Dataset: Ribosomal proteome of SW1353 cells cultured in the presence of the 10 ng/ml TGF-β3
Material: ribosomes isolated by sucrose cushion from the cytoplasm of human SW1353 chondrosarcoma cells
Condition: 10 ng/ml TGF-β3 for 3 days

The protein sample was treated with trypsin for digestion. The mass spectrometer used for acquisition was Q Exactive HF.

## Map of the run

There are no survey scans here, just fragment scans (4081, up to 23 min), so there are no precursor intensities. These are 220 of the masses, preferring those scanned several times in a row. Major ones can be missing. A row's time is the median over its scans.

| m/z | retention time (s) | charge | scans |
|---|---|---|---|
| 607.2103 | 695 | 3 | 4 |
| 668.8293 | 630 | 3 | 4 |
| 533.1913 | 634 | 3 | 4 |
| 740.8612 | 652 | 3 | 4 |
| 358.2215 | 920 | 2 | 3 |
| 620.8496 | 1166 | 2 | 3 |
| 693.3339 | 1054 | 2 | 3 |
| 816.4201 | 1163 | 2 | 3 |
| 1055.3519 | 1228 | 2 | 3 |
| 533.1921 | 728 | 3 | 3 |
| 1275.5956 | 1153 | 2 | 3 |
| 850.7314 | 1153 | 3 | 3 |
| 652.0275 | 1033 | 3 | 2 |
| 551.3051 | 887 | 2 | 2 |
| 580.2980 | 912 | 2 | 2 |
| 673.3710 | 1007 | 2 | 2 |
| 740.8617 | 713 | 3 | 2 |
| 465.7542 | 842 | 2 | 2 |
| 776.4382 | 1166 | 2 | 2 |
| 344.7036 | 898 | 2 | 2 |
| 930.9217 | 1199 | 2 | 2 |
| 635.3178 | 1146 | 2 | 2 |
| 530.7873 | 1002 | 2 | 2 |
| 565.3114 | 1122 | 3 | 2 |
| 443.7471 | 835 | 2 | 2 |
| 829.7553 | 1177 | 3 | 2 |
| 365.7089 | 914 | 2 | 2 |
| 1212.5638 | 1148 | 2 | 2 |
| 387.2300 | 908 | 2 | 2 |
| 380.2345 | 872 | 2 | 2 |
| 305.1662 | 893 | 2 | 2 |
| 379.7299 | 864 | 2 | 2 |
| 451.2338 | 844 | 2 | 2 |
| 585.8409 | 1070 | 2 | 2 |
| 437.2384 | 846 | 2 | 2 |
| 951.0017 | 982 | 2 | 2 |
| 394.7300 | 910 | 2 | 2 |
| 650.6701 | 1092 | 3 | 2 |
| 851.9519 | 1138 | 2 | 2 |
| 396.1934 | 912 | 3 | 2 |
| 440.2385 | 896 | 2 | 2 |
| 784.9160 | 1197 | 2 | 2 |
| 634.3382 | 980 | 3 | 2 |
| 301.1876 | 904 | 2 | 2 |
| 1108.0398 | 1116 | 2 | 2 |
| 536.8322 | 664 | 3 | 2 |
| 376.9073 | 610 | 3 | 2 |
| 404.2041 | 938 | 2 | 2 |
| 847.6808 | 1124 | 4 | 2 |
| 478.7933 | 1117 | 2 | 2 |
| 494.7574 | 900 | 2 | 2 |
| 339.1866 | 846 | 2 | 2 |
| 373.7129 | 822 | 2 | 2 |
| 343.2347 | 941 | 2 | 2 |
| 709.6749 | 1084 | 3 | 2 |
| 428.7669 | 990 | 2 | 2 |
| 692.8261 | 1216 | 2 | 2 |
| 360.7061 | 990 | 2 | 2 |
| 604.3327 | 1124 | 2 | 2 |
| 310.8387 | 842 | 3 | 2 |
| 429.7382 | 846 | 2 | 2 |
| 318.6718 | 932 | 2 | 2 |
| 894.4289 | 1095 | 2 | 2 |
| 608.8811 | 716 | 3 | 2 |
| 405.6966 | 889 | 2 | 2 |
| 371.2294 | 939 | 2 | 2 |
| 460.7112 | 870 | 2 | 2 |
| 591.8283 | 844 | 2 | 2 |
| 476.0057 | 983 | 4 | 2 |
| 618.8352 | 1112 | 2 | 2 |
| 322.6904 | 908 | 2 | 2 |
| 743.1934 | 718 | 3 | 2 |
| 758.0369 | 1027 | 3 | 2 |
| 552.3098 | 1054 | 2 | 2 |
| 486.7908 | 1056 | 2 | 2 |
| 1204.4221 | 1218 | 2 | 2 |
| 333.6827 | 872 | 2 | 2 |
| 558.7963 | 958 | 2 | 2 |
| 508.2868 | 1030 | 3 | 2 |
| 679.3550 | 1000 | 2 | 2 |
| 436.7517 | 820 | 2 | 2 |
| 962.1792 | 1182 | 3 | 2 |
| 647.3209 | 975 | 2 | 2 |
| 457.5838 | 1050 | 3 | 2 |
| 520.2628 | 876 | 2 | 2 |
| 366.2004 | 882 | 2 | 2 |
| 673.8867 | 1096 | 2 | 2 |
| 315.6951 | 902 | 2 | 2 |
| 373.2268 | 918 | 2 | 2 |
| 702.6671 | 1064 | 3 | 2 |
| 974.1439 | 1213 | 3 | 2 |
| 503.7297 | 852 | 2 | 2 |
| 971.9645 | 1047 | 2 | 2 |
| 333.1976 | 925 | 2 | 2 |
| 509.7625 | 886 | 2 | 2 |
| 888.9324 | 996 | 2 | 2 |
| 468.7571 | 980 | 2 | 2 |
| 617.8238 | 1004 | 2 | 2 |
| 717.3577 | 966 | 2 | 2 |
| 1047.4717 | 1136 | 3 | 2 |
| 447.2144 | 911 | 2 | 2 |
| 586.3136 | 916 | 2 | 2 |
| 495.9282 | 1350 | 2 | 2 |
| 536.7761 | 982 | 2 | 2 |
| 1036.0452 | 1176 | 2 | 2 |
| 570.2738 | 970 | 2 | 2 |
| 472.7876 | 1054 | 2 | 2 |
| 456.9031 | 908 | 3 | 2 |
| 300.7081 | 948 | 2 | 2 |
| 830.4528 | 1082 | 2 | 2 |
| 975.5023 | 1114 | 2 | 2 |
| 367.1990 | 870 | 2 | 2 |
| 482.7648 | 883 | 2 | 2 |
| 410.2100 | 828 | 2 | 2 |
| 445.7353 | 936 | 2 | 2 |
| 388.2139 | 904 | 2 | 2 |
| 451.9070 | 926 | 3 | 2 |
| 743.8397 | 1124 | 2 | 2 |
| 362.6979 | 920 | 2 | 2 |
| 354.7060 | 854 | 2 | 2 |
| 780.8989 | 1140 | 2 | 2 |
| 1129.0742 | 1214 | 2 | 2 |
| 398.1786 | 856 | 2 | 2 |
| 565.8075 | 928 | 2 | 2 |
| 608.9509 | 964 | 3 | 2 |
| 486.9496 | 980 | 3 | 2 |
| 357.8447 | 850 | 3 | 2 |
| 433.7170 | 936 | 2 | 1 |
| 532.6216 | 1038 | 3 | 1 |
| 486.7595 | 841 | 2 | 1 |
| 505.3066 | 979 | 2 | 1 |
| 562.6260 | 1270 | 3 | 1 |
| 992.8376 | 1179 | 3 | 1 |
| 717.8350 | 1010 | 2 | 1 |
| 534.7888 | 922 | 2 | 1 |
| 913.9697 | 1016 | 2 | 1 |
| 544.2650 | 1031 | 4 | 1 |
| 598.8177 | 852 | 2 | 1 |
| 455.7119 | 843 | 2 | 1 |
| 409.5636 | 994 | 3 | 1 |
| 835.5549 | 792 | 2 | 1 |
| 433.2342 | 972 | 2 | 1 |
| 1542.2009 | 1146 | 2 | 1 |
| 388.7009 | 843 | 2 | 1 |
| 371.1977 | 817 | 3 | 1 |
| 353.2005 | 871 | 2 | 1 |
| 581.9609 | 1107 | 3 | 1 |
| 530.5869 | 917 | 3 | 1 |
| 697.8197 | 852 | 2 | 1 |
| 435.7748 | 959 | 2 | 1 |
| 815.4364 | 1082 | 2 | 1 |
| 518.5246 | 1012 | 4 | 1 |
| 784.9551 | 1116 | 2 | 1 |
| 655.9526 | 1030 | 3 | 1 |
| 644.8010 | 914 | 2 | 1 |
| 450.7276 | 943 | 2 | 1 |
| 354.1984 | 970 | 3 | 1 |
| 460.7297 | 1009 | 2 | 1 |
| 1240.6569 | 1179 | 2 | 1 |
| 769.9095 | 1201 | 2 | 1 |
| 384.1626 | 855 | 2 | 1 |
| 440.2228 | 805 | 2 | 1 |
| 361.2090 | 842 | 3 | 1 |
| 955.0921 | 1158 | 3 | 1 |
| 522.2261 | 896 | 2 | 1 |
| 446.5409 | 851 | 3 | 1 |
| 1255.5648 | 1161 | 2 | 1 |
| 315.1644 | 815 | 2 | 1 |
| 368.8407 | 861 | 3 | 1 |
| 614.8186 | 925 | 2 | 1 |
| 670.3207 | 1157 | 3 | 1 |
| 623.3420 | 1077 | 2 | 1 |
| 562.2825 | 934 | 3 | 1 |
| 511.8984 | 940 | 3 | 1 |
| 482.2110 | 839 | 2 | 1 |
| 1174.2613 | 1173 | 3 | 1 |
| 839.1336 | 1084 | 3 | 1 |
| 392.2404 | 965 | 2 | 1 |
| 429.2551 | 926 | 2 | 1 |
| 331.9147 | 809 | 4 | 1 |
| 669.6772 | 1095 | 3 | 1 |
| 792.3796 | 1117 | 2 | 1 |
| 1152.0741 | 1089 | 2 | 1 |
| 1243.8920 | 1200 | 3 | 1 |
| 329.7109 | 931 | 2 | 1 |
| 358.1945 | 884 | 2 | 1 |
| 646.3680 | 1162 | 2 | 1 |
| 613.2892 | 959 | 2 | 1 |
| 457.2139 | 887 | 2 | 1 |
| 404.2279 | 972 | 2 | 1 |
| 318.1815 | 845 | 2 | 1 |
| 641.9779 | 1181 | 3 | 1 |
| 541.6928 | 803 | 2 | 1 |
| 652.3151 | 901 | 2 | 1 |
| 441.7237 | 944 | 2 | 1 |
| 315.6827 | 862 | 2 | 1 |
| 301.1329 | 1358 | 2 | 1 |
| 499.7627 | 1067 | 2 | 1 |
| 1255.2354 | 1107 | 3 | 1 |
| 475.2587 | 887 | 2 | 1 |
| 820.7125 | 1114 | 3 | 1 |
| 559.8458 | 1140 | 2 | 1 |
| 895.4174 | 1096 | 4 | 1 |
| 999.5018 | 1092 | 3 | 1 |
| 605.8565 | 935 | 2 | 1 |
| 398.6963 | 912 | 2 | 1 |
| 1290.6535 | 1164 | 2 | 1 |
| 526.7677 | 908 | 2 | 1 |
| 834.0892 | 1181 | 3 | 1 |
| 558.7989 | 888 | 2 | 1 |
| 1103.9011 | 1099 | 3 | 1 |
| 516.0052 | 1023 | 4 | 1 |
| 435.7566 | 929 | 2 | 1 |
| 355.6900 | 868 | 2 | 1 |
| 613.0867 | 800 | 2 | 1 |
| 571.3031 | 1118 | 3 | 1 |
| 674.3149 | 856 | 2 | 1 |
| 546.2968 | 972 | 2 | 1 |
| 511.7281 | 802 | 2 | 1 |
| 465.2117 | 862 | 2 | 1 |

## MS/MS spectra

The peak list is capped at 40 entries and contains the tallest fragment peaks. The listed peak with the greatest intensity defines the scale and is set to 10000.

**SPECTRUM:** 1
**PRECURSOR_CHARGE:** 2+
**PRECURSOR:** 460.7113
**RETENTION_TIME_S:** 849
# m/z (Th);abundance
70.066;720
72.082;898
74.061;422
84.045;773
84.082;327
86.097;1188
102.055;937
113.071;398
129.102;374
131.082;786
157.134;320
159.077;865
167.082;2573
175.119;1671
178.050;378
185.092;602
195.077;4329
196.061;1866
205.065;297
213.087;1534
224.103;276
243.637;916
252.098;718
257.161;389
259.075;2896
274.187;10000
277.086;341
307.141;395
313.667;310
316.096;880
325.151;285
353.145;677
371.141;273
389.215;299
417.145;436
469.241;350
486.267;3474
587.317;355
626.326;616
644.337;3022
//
What each peak is: y1 = 175.119, y2 = 274.187, y3 = 389.215, y4 = 486.267, y4^2 = 243.637, y5 = 587.317, y6 = 644.337, b2 = 277.086, y2-17 = 257.161, y4-17 = 469.241, y6-18 = 626.326, y6-18^2 = 313.667, b2-64 = 213.087, b2-18 = 259.075, b3-18 = 316.096, b4-18 = 417.145, a1 = 102.055, int. GT-28 = 131.082, int. GT = 159.077, int. M[+15.9949]G = 205.065, P immonium = 70.066, V immonium = 72.082, T immonium = 74.061, E-18 immonium = 84.045
Suggested sequence: EM[+15.9949]GTPDVR
Confidence in the match: 0.99
Could also be: none
Source protein: Large ribosomal subunit protein eL31 (RPL31, P62899)

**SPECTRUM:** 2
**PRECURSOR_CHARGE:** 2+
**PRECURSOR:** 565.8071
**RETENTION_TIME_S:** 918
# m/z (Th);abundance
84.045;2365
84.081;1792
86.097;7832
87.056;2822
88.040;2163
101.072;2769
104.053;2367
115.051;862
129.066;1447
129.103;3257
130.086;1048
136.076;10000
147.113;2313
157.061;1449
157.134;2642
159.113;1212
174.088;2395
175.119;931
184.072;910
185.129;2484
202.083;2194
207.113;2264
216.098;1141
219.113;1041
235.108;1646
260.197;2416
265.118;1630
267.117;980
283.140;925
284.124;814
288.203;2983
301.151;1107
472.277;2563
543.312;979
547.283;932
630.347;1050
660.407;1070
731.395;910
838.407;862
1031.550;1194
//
What each peak is: y1 = 147.113, y2 = 260.197, y4 = 472.277, y5 = 543.312, y6 = 630.347, y7 = 731.395, b2 = 185.129, y1-18 = 129.103, y1-17 = 130.086, a2 = 157.134, int. APD = 284.124, K-17 immonium = 84.081, L/I immonium = 86.097, N immonium = 87.056, D immonium = 88.040
Suggested sequence: LATNTSAPDLK
Confidence in the match: 0.99
Could also be: none
Source protein: Microtubule-associated protein 4 (MAP4, P27816)

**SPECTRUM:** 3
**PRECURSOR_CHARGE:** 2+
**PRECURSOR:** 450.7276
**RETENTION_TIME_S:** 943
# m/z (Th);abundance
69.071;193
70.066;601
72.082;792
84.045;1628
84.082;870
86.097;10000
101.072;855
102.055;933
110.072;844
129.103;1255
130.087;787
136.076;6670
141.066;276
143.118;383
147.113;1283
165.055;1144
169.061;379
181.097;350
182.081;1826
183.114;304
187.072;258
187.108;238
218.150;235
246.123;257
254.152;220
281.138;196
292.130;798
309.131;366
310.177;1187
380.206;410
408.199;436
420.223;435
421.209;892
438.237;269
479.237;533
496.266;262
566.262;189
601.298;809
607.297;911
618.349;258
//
What each peak is: y1 = 147.113, y2 = 310.177, y3 = 438.237, y4 = 601.298, b2 = 187.072, y1-18 = 129.103, y1-17 = 130.087, y3-18 = 420.223, y3-17 = 421.209, b2-18 = 169.061, a1 = 102.055, int. YQ = 292.130, E-18 immonium = 84.045, K-17 immonium = 84.082, L/I immonium = 86.097, Q immonium = 101.072, Y immonium = 136.076
Suggested sequence: EGLYQYK
Confidence in the match: 0.98
Could also be: none
Source protein: Eukaryotic translation initiation factor 3 subunit A (EIF3A, Q14152)

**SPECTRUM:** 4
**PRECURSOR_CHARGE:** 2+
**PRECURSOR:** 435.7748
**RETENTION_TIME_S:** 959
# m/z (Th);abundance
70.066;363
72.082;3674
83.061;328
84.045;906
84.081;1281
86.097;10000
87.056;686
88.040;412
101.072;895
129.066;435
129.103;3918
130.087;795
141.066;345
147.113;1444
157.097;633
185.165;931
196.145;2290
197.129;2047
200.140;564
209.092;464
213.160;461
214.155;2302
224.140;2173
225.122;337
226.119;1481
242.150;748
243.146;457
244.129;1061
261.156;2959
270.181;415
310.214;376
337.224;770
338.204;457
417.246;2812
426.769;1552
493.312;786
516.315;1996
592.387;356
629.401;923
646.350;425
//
What each peak is: y1 = 147.113, y2 = 261.156, y4 = 417.246, y5 = 516.315, y6 = 629.401, b2 = 242.150, y1-18 = 129.103, y1-17 = 130.087, y2-18 = 243.146, y2-17 = 244.129, b2-18 = 224.140, b2-17 = 225.122, b3-18 = 337.224, b3-17 = 338.204, b5-18 = 493.312, b6-18 = 592.387, a1 = 101.072, a2 = 214.155, prec-18^2 = 426.769, int. VG = 157.097, int. IV-28 = 185.165, int. IV = 213.160, int. IVG = 270.181, V immonium = 72.082, Q-17 immonium = 84.045, K-17 immonium = 84.081, L/I immonium = 86.097, N immonium = 87.056
Suggested sequence: QLIVGVNK
Confidence in the match: 0.99
Could also be: none
Source protein: Elongation factor 1-alpha 1 (EEF1A1, P68104) (or a close relative)

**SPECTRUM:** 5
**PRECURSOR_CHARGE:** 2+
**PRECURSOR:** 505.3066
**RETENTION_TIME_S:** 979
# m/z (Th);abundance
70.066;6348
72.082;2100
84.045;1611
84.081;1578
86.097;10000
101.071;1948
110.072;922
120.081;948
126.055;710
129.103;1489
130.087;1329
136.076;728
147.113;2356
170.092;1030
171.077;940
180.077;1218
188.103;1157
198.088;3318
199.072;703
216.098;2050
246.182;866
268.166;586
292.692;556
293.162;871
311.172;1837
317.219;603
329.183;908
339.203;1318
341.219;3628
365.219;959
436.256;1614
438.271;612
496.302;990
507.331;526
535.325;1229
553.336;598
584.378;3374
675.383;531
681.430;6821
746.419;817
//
What each peak is: y1 = 147.113, y2 = 246.182, y3 = 317.219, y6 = 584.378, y6^2 = 292.692, y7 = 681.430, y7^2 = 341.219, b2 = 216.098, b3 = 329.183, y1-18 = 129.103, y1-17 = 130.087, b2-18 = 198.088, b2-17 = 199.072, b3-18 = 311.172, b7-18 = 675.383, b8-18 = 746.419, a1 = 101.071, a2 = 188.103, prec-18^2 = 496.302, int. PGL = 268.166, int. PGLA = 339.203, int. LPPG = 365.219, int. PPGLA = 436.256, int. PGLAV = 438.271, int. PPGLAV = 535.325, P immonium = 70.066, V immonium = 72.082, Q-17 immonium = 84.045, K-17 immonium = 84.081, L/I immonium = 86.097
Suggested sequence: QSLPPGLAVK
Confidence in the match: 0.99
Could also be: none
Source protein: Large ribosomal subunit protein eL38 (RPL38, P63173)

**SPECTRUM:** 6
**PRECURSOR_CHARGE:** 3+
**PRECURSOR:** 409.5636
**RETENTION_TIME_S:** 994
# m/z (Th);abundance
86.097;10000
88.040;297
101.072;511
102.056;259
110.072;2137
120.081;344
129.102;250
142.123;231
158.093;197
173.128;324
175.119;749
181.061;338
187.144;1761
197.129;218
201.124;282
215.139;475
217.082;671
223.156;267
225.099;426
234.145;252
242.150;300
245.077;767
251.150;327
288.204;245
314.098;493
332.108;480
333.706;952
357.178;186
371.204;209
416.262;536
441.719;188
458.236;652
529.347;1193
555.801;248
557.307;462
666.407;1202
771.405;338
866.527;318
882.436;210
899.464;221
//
What each peak is: y2 = 234.145, y3 = 371.204, y4 = 458.236, y5 = 557.307, y7 = 771.405, y8 = 899.464, b2 = 215.139, y1-18 = 129.102, y8-17 = 882.436, y8-17^2 = 441.719, b2-18 = 197.129, a2 = 187.144, int. SH = 225.099, int. LQ = 242.150, int. LQD = 357.178, L/I immonium = 86.097, D immonium = 88.040, Q immonium = 101.072, H immonium = 110.072
Suggested sequence: ITLQDVVSHSK
Confidence in the match: 0.99
Could also be: none
Source protein: Ras GTPase-activating-like protein IQGAP1 (IQGAP1, P46940)
Further peaks fit a co-eluting peptide: IDESIHLQLR, 3+, precursor 408.56. Ions: y1 = 175.119, y2 = 288.204, y3 = 416.262, y4 = 529.347, y5 = 666.407, y7 = 866.527

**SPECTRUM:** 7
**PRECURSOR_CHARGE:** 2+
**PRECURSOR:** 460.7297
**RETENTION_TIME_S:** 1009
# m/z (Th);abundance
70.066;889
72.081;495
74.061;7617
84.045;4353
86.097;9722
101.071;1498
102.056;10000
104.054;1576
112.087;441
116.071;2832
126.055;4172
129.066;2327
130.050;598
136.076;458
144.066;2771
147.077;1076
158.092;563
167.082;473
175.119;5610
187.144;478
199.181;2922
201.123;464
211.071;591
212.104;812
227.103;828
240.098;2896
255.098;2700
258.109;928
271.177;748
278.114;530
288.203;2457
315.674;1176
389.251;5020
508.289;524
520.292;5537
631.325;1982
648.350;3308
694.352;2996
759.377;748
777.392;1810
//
What each peak is: y1 = 175.119, y2 = 288.203, y3 = 389.251, y4 = 520.292, y5 = 648.350, y6 = 777.392, b1 = 144.066, y1-17 = 158.092, y2-17 = 271.177, y5-17 = 631.325, y5-18^2 = 315.674, y6-18 = 759.377, b2-18 = 255.098, a1 = 116.071, int. EQ-18 = 240.098, int. EQ = 258.109, T immonium = 74.061, E-18 immonium = 84.045, L/I immonium = 86.097, Q immonium = 101.071, E immonium = 102.056, M immonium = 104.054, R-17 immonium = 112.087
Suggested sequence: [+42.0106]-TEQMTLR
Confidence in the match: 0.99
Could also be: none
Source protein: Small ribosomal subunit protein RACK1 (RACK1, P63244)

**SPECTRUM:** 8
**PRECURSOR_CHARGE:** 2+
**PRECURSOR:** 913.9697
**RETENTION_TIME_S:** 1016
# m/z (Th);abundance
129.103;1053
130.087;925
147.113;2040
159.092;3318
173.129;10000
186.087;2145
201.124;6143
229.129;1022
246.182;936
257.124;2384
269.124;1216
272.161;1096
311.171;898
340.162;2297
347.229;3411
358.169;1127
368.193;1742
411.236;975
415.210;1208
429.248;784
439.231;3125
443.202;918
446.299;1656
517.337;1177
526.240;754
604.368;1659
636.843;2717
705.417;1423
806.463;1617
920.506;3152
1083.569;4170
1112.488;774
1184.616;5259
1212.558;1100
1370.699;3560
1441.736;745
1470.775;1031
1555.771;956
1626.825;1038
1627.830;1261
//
What each peak is: y1 = 147.113, y2 = 246.182, y3 = 347.229, y4 = 446.299, y5 = 517.337, y6 = 604.368, y7 = 705.417, y8 = 806.463, y9 = 920.506, y10 = 1083.569, y11 = 1184.616, y12 = 1370.699, y13 = 1441.736, y15 = 1555.771, y16 = 1626.825, b2 = 201.124, b3 = 272.161, y1-18 = 129.103, y1-17 = 130.087, b4-18 = 311.171, b5-18 = 368.193, b6-18 = 439.231, a2 = 173.129, int. AGG = 186.087, int. AGGA = 257.124, W immonium = 159.092, y16+i = 1627.830
Suggested sequence: TVAGGAWTYNTTSAVTVK
Confidence in the match: 0.99
Could also be: none
Source protein: Large ribosomal subunit protein eL43 (RPL37A, P61513)

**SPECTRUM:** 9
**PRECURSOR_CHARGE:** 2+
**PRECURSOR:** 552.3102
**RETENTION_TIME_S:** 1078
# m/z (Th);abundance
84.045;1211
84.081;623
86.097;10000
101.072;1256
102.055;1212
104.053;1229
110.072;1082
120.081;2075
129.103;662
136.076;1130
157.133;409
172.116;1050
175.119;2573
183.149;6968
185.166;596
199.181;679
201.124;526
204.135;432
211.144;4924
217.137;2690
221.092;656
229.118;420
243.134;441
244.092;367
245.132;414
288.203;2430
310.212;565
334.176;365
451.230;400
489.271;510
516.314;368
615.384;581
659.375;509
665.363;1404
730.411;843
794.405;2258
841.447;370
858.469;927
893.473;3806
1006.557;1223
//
What each peak is: y1 = 175.119, y3 = 451.230, y5 = 665.363, y6 = 794.405, y7 = 893.473, y8 = 1006.557, b2 = 211.144, b3 = 310.212, a2 = 183.149, int. VE-28 = 201.124, int. VE = 229.118, E-18 immonium = 84.045, L/I immonium = 86.097, E immonium = 102.055, F immonium = 120.081
Suggested sequence: PLVETIFER
Confidence in the match: 0.99
Could also be: none
Source protein: Kinesin-like protein KIF2A (KIF2A, O00139)

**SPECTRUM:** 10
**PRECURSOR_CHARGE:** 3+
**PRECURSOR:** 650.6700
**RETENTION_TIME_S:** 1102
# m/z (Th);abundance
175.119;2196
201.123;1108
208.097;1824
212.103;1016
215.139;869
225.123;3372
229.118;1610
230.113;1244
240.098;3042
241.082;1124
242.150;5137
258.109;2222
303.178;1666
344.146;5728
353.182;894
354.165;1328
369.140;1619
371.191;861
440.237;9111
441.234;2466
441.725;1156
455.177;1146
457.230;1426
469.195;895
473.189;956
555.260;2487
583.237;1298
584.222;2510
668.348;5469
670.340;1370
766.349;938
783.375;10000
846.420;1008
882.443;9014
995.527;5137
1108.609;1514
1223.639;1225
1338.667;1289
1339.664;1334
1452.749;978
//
What each peak is: y1 = 175.119, y2 = 303.178, y3 = 440.237, y4 = 555.260, y5 = 668.348, y6 = 783.375, y7 = 882.443, y7^2 = 441.725, y8 = 995.527, y9 = 1108.609, y10 = 1223.639, y11 = 1338.667, b2 = 242.150, y6-17 = 766.349, y14-17^2 = 846.420, b2-17 = 225.123, b3-17 = 353.182, int. LD-28 = 201.123, int. LD = 229.118, int. QE-28 = 230.113, int. QE-18 = 240.098, int. QE = 258.109, int. LDD = 344.146, int. QEL = 371.191, int. LDDL = 457.230, int. ELDD = 473.189, y11+i = 1339.664
Suggested sequence: LQQELDDLLVDLDHQR
Confidence in the match: 0.98
Could also be: none
Source protein: Myosin-9 (MYH9, P35579)

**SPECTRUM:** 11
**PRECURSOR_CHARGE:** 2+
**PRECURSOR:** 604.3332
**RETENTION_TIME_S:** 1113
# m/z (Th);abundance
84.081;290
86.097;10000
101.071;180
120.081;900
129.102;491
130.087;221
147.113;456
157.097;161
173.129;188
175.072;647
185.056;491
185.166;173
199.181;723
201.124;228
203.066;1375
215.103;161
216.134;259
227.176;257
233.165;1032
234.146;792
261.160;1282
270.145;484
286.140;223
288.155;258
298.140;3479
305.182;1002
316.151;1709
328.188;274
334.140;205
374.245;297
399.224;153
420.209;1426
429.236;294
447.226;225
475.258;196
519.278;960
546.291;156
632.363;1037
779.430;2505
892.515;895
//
What each peak is: y1 = 147.113, y2 = 234.146, y3 = 305.182, y4 = 420.209, y5 = 519.278, y6 = 632.363, y7 = 779.430, y8 = 892.515, b2 = 203.066, b3 = 316.151, b4 = 429.236, y1-18 = 129.102, y1-17 = 130.087, y2-18 = 216.134, b2-18 = 185.056, b3-18 = 298.140, a2 = 175.072, a3 = 288.155, int. SL-28 = 173.129, int. LI-28 = 199.181, int. SL = 201.124, int. VD = 215.103, int. LI = 227.176, int. IF-28 = 233.165, int. IF = 261.160, int. VDA = 286.140, int. LVD = 328.188, int. LIF = 374.245, int. LVDA = 399.224, int. FLVD = 475.258, K-17 immonium = 84.081, L/I immonium = 86.097, F immonium = 120.081
Suggested sequence: DSLIFLVDASK
Confidence in the match: 0.99
Could also be: none
Source protein: X-ray repair cross-complementing protein 6 (XRCC6, P12956)

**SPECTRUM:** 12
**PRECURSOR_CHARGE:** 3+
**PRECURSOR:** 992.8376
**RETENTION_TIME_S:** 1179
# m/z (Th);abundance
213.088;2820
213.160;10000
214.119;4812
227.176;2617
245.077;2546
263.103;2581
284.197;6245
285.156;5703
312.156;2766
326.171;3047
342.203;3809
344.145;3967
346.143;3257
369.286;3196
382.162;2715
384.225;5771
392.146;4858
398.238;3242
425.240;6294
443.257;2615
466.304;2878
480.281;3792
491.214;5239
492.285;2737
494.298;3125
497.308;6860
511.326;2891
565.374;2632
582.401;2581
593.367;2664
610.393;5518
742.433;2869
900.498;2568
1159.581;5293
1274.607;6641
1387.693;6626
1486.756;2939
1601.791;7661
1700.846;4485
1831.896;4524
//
What each peak is: y4 = 492.285, y6 = 742.433, y8 = 900.498, y11 = 1159.581, y12 = 1274.607, y13 = 1387.693, y14 = 1486.756, y15 = 1601.791, y16 = 1700.846, y17 = 1831.896, b2 = 213.160, b3 = 342.203, b4-18 = 425.240, int. DE = 245.077, int. FD = 263.103, int. DEV = 344.145, int. MVD = 346.143, int. FDE = 392.146, int. VFDE = 491.214
Suggested sequence: VLETVFDEVIMVDVLDSGDSAHLTLMK
Confidence in the match: 0.99
Could also be: none
Source protein: Glycogenin-1 (GYG1, P46976)

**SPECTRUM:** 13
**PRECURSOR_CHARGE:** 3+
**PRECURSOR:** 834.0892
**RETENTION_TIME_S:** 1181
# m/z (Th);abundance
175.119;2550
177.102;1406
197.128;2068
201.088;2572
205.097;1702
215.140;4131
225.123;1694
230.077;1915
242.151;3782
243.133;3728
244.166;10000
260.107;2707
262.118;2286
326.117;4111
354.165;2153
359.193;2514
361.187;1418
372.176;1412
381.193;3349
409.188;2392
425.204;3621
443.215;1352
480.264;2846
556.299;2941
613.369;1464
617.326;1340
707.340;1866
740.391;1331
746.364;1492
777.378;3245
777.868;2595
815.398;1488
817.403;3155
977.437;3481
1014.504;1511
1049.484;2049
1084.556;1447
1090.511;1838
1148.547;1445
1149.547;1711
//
What each peak is: y2 = 244.166, y3 = 359.193, y9 = 1049.484, y10 = 1148.547, b2 = 243.133, b3 = 372.176, b4 = 443.215, b5 = 556.299, y10-64 = 1084.556, b2-18 = 225.123, b3-18 = 354.165, b4-18 = 425.204, a2 = 215.140, y10+i = 1149.547
Suggested sequence: ELEALIQNLDNVVEDSM[+15.9949]LVDPK
Confidence in the match: 0.90
Could also be: none
Source protein: Vigilin (HDLBP, Q00341)

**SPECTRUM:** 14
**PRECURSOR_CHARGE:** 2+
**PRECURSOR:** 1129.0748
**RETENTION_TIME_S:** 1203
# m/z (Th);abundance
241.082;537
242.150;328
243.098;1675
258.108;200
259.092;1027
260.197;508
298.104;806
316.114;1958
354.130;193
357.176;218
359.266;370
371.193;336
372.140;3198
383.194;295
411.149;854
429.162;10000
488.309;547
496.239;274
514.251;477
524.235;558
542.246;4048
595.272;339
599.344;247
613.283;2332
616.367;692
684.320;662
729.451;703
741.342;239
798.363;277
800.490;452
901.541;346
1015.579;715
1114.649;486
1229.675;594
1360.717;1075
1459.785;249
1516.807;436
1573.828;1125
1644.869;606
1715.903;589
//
What each peak is: y2 = 260.197, y3 = 359.266, y4 = 488.309, y5 = 616.367, y6 = 729.451, y7 = 800.490, y8 = 901.541, y9 = 1015.579, y10 = 1114.649, y11 = 1229.675, y12 = 1360.717, y13 = 1459.785, y14 = 1516.807, y15 = 1573.828, y16 = 1644.869, y17 = 1715.903, b2 = 243.098, b3 = 372.140, b4 = 429.162, b5 = 542.246, b6 = 613.283, b7 = 684.320, b8 = 741.342, b9 = 798.363, y5-17 = 599.344, b3-18 = 354.130, b4-18 = 411.149, b5-18 = 524.235, b6-18 = 595.272, a5 = 514.251, int. EE-18 = 241.082, int. LQ = 242.150, int. QE = 258.108, int. EE = 259.092, int. EEG-18 = 298.104, int. EEG = 316.114, int. QEV = 357.176, int. LQE = 371.193
Suggested sequence: [+42.0106]-AEEGIAAGGVMDVNTALQEVLK
Confidence in the match: 0.99
Could also be: none
Source protein: Small ribosomal subunit protein eS12 (RPS12, P25398)

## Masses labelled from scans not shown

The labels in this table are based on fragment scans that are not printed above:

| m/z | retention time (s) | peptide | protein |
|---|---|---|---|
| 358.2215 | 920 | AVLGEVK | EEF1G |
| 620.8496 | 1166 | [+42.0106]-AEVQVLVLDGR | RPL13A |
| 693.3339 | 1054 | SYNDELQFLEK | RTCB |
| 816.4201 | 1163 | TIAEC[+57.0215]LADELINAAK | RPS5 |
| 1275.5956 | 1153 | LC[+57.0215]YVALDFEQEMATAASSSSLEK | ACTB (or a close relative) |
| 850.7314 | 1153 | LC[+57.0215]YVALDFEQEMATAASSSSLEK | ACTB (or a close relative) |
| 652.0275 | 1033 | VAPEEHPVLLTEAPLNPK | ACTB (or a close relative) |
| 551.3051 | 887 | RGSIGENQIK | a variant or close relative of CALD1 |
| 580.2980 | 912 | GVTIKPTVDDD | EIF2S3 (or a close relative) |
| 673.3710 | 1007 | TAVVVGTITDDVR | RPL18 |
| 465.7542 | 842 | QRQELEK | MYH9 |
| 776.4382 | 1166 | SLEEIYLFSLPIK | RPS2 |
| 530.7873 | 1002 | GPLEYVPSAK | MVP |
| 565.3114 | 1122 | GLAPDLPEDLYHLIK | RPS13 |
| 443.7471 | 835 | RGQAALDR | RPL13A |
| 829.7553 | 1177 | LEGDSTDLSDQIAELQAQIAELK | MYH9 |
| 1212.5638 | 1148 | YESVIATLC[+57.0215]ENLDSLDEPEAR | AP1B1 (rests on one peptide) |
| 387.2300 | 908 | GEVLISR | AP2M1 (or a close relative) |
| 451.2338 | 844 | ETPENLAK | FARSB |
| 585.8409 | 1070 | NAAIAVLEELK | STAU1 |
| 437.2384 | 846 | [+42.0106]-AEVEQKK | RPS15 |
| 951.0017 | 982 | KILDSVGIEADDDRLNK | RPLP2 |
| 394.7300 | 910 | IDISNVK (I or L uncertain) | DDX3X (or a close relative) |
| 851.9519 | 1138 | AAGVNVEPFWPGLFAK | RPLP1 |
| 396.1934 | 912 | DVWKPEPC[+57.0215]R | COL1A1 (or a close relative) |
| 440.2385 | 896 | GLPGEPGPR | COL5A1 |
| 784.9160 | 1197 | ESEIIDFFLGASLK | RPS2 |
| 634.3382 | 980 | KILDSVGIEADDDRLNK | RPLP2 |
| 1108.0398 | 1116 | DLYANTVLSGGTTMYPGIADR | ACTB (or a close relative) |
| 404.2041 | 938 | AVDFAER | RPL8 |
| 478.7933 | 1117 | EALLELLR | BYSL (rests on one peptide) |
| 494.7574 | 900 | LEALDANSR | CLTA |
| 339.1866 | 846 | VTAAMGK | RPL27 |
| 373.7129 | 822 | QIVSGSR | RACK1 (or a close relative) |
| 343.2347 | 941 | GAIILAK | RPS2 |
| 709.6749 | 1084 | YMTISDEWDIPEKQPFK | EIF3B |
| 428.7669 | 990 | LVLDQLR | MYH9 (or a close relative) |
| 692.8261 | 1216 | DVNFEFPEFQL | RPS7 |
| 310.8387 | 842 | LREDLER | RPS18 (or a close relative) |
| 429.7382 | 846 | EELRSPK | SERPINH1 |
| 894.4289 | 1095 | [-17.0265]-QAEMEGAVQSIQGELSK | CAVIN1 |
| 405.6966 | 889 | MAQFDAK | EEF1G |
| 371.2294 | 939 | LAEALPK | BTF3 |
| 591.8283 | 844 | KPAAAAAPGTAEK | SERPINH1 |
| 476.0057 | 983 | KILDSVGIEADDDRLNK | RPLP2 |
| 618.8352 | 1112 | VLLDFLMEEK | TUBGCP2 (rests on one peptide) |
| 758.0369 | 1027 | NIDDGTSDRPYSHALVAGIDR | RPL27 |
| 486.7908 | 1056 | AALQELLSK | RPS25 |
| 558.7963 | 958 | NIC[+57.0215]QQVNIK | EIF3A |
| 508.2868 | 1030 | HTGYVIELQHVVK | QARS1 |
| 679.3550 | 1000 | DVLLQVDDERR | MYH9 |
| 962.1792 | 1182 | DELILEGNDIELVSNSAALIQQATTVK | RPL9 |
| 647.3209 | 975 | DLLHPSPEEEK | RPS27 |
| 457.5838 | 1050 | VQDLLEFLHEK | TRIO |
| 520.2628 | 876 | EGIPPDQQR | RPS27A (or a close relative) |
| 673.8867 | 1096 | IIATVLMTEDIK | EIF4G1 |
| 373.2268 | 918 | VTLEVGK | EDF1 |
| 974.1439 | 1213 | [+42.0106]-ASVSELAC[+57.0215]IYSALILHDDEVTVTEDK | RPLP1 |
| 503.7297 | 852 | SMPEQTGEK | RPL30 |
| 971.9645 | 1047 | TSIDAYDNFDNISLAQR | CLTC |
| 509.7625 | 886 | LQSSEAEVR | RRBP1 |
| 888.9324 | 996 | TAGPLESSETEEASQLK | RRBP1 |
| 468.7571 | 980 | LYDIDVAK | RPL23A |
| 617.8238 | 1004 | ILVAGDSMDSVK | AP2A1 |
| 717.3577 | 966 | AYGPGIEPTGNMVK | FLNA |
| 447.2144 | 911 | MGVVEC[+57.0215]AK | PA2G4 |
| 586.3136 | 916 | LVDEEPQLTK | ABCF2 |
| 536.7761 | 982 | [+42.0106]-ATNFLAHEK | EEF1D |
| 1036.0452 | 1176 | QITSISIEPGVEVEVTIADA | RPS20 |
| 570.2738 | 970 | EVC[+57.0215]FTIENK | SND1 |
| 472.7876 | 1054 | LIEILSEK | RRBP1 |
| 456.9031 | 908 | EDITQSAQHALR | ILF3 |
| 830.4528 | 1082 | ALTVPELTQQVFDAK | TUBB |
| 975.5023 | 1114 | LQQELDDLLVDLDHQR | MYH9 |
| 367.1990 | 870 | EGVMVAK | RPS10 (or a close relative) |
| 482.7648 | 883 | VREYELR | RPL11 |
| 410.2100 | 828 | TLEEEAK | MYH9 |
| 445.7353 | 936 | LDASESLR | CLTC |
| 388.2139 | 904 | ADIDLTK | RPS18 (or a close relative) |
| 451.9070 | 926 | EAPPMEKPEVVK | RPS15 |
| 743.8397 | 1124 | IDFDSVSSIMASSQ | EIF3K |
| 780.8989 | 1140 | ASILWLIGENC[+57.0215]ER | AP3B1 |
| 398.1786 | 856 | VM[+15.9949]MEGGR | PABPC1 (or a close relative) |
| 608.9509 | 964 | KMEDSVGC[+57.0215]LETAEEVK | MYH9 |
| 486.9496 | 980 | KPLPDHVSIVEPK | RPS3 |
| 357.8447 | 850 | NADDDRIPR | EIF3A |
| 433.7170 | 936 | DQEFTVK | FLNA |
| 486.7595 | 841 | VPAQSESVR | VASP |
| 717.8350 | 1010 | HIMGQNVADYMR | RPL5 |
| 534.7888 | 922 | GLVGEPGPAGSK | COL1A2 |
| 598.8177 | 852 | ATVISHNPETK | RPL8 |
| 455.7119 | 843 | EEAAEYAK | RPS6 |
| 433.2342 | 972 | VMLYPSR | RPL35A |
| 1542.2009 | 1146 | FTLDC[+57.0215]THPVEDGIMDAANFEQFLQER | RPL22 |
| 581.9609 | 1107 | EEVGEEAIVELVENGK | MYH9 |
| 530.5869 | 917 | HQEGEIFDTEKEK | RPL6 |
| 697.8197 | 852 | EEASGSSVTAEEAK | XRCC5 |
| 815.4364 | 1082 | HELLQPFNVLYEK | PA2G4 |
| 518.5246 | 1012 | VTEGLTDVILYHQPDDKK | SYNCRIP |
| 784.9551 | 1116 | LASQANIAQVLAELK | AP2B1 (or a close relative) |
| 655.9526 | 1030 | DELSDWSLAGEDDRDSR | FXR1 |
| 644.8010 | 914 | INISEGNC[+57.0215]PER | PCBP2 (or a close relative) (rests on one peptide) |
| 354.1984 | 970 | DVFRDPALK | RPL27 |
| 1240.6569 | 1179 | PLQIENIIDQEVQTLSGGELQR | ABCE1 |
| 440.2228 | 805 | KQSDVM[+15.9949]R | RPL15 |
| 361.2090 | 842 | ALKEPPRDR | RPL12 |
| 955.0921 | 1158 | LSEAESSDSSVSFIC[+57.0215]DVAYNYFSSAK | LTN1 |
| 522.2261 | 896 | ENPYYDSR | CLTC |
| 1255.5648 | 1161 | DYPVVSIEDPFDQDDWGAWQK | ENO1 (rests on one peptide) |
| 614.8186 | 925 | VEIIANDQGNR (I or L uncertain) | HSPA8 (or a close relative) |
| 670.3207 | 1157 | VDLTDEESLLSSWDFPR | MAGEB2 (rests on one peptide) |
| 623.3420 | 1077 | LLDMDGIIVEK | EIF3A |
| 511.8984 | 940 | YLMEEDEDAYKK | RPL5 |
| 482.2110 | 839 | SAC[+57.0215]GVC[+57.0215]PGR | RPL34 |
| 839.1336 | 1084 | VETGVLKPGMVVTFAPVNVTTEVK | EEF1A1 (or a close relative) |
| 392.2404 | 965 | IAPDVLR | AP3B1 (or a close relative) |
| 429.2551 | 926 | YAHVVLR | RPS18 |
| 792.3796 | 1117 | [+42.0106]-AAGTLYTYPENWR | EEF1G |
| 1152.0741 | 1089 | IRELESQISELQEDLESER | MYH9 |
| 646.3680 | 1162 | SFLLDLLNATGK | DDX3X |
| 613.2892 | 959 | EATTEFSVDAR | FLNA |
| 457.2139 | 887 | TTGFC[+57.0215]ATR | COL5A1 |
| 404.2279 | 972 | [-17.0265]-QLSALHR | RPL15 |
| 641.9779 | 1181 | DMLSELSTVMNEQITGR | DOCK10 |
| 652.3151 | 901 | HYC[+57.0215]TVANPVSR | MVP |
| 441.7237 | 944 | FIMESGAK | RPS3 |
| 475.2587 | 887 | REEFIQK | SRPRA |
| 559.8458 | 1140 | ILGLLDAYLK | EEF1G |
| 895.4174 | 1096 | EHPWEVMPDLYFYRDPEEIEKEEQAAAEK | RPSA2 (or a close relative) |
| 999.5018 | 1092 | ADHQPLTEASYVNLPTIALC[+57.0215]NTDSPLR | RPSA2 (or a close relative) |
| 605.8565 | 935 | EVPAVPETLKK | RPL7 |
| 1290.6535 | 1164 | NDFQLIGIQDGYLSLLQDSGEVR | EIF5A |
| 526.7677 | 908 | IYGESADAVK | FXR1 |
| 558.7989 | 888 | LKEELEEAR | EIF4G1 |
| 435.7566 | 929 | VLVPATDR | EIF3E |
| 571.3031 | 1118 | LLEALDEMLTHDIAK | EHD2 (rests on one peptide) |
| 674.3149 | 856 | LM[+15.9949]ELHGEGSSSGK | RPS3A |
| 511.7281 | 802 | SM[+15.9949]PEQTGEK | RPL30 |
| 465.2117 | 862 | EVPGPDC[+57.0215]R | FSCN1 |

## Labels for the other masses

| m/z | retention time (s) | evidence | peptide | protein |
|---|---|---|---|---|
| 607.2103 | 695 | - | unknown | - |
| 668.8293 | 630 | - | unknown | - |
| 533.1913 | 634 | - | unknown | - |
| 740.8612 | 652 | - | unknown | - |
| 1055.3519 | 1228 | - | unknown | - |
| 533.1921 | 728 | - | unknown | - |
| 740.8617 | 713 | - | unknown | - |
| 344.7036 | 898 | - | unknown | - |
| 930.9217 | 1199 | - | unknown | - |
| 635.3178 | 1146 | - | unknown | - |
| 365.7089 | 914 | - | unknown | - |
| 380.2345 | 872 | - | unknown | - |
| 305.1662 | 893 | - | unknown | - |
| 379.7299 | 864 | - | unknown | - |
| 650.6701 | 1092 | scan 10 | LQQELDDLLVDLDHQR | MYH9 |
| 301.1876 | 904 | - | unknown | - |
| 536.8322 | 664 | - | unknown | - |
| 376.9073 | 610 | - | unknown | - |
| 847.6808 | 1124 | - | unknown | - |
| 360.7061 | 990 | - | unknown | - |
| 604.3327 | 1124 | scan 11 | DSLIFLVDASK | XRCC6 |
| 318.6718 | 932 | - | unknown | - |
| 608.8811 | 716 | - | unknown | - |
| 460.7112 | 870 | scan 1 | EM[+15.9949]GTPDVR | RPL31 |
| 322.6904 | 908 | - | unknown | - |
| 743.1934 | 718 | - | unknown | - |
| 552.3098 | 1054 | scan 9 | PLVETIFER | KIF2A |
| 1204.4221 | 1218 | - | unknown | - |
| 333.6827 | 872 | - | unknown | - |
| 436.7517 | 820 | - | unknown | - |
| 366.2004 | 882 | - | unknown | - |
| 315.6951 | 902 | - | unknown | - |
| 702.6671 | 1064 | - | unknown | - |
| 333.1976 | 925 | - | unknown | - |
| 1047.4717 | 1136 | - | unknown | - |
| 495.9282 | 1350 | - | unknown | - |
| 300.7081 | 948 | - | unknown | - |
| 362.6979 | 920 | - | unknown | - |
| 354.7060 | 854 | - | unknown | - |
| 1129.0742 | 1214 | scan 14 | [+42.0106]-AEEGIAAGGVMDVNTALQEVLK | RPS12 |
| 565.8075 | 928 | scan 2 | LATNTSAPDLK | MAP4 |
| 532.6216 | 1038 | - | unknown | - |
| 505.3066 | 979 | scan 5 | QSLPPGLAVK | RPL38 |
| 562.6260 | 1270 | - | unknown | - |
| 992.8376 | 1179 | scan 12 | VLETVFDEVIMVDVLDSGDSAHLTLMK | GYG1 |
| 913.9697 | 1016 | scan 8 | TVAGGAWTYNTTSAVTVK | RPL37A |
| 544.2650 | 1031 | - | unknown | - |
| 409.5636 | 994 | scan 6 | ITLQDVVSHSK | IQGAP1 |
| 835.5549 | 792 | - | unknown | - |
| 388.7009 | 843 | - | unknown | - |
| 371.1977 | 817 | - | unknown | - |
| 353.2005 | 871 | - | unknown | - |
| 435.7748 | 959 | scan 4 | QLIVGVNK | EEF1A1 (or a close relative) |
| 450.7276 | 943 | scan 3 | EGLYQYK | EIF3A |
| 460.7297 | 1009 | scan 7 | [+42.0106]-TEQMTLR | RACK1 |
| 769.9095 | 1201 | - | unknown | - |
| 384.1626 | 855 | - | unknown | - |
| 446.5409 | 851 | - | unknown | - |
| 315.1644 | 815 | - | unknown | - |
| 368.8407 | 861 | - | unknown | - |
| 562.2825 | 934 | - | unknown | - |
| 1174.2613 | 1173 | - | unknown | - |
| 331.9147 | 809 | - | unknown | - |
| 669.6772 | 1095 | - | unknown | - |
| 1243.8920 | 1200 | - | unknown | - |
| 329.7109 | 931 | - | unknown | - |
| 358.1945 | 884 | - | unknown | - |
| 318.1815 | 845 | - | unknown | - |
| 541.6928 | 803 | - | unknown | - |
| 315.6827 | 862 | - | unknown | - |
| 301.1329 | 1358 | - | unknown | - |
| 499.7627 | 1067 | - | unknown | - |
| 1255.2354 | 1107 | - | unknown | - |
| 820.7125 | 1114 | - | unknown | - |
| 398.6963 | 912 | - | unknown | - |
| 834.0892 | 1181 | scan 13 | ELEALIQNLDNVVEDSM[+15.9949]LVDPK | HDLBP |
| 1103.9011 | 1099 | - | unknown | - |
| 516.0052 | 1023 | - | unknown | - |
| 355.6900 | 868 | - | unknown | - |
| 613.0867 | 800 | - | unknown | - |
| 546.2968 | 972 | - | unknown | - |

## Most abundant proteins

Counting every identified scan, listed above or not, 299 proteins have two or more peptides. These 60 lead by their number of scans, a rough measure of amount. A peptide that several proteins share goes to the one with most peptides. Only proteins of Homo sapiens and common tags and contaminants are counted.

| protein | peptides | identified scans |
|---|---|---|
| Myosin-9 (MYH9, P35579) | 134 | 218 |
| Filamin-A (FLNA, P21333) | 57 | 65 |
| Clathrin heavy chain 1 (CLTC, Q00610) | 49 | 59 |
| Actin, cytoplasmic 1 (ACTB, P60709) | 26 | 57 |
| Major vault protein (MVP, Q14764) | 45 | 51 |
| Collagen alpha-1(I) chain (COL1A1, P02452) | 38 | 41 |
| Eukaryotic translation initiation factor 3 subunit A (EIF3A, Q14152) | 32 | 37 |
| Staphylococcal nuclease domain-containing protein 1 (SND1, Q7KZF4) | 31 | 35 |
| Serpin H1 (SERPINH1, P50454) | 23 | 35 |
| Ribosome-binding protein 1 (RRBP1, Q9P2E9) | 30 | 33 |
| Bifunctional glutamate/proline--tRNA ligase (EPRS1, P07814) | 30 | 31 |
| Tropomyosin alpha-1 chain (TPM1, P09493) | 24 | 28 |
| Collagen alpha-1(V) chain (COL5A1, P20908) | 21 | 27 |
| Isoleucine--tRNA ligase, cytoplasmic (IARS1, P41252) | 23 | 26 |
| Large ribosomal subunit protein uL18 (RPL5, P46777) | 17 | 25 |
| Small ribosomal subunit protein RACK1 (RACK1, P63244) | 20 | 23 |
| Large ribosomal subunit protein uL3 (RPL3, P39023) | 17 | 23 |
| Ras GTPase-activating-like protein IQGAP1 (IQGAP1, P46940) | 21 | 22 |
| Eukaryotic translation initiation factor 3 subunit C (EIF3C, Q99613) (or a close relative) | 19 | 22 |
| Leucine--tRNA ligase, cytoplasmic (LARS1, Q9P2J5) | 20 | 21 |
| Vigilin (HDLBP, Q00341) | 20 | 21 |
| Small ribosomal subunit protein uS3 (RPS3, P23396) | 17 | 21 |
| Heterogeneous nuclear ribonucleoprotein Q (SYNCRIP, O60506) | 16 | 20 |
| Large ribosomal subunit protein uL10 (RPLP0, P05388) | 14 | 20 |
| Collagen alpha-2(I) chain (COL1A2, P08123) | 19 | 19 |
| Small ribosomal subunit protein eS1 (RPS3A, P61247) | 15 | 19 |
| Myosin-10 (MYH10, P35580) | 14 | 19 |
| Large ribosomal subunit protein uL4 (RPL4, P36578) | 16 | 18 |
| Myosin light polypeptide 6 (MYL6, P60660) | 14 | 18 |
| E3 ubiquitin/ISG15 ligase TRIM25 (TRIM25, Q14258) | 16 | 17 |
| Elongation factor 1-alpha 1 (EEF1A1, P68104) (or a close relative) | 15 | 17 |
| Small ribosomal subunit protein eS4, X isoform (RPS4X, P62701) | 15 | 17 |
| Tropomyosin alpha-4 chain (TPM4, P67936) | 14 | 17 |
| Small ribosomal subunit protein uS17 (RPS11, P62280) | 13 | 17 |
| Large ribosomal subunit protein uL1 (RPL10A, P62906) | 12 | 17 |
| Polyadenylate-binding protein 1 (PABPC1, P11940) | 15 | 16 |
| Glutamine--tRNA ligase (QARS1, P47897) | 14 | 16 |
| Large ribosomal subunit protein uL30 (RPL7, P18124) | 13 | 16 |
| Small ribosomal subunit protein uS5 (RPS2, P15880) | 13 | 16 |
| Large ribosomal subunit protein eL8 (RPL7A, P62424) | 12 | 16 |
| Phenylalanine--tRNA ligase alpha subunit (FARSA, Q9Y285) | 12 | 16 |
| Proliferation-associated protein 2G4 (PA2G4, Q9UQ80) | 12 | 16 |
| Myosin regulatory light chain 12A (MYL12A, P19105) (or a close relative) | 11 | 16 |
| Small ribosomal subunit protein uS7 (RPS5, P46782) | 10 | 16 |
| Phenylalanine--tRNA ligase beta subunit (FARSB, Q9NSD9) | 15 | 15 |
| Arginine--tRNA ligase, cytoplasmic (RARS1, P54136) | 14 | 15 |
| SERPINE1 mRNA-binding protein 1 (SERBP1, Q8NC51) | 14 | 15 |
| Large ribosomal subunit protein eL15 (RPL15, P61313) | 11 | 15 |
| Small ribosomal subunit protein eS7 (RPS7, P62081) | 8 | 15 |
| Eukaryotic translation initiation factor 3 subunit B (EIF3B, P55884) | 14 | 14 |
| Small ribosomal subunit protein eS19 (RPS19, P39019) | 11 | 14 |
| Large ribosomal subunit protein uL6 (RPL9, P32969) | 10 | 14 |
| Small ribosomal subunit protein eS10 (RPS10, P46783) | 9 | 14 |
| Small ribosomal subunit protein eS12 (RPS12, P25398) | 8 | 14 |
| Eukaryotic translation initiation factor 4 gamma 1 (EIF4G1, Q04637) | 13 | 13 |
| ATP-dependent RNA helicase DDX3X (DDX3X, O00571) | 13 | 13 |
| Small ribosomal subunit protein eS17 (RPS17, P08708) | 9 | 13 |
| Large ribosomal subunit protein P2 (RPLP2, P05387) | 8 | 13 |
| Aspartate--tRNA ligase, cytoplasmic (DARS1, P14868) | 12 | 12 |
| Nucleolin (NCL, P19338) | 12 | 12 |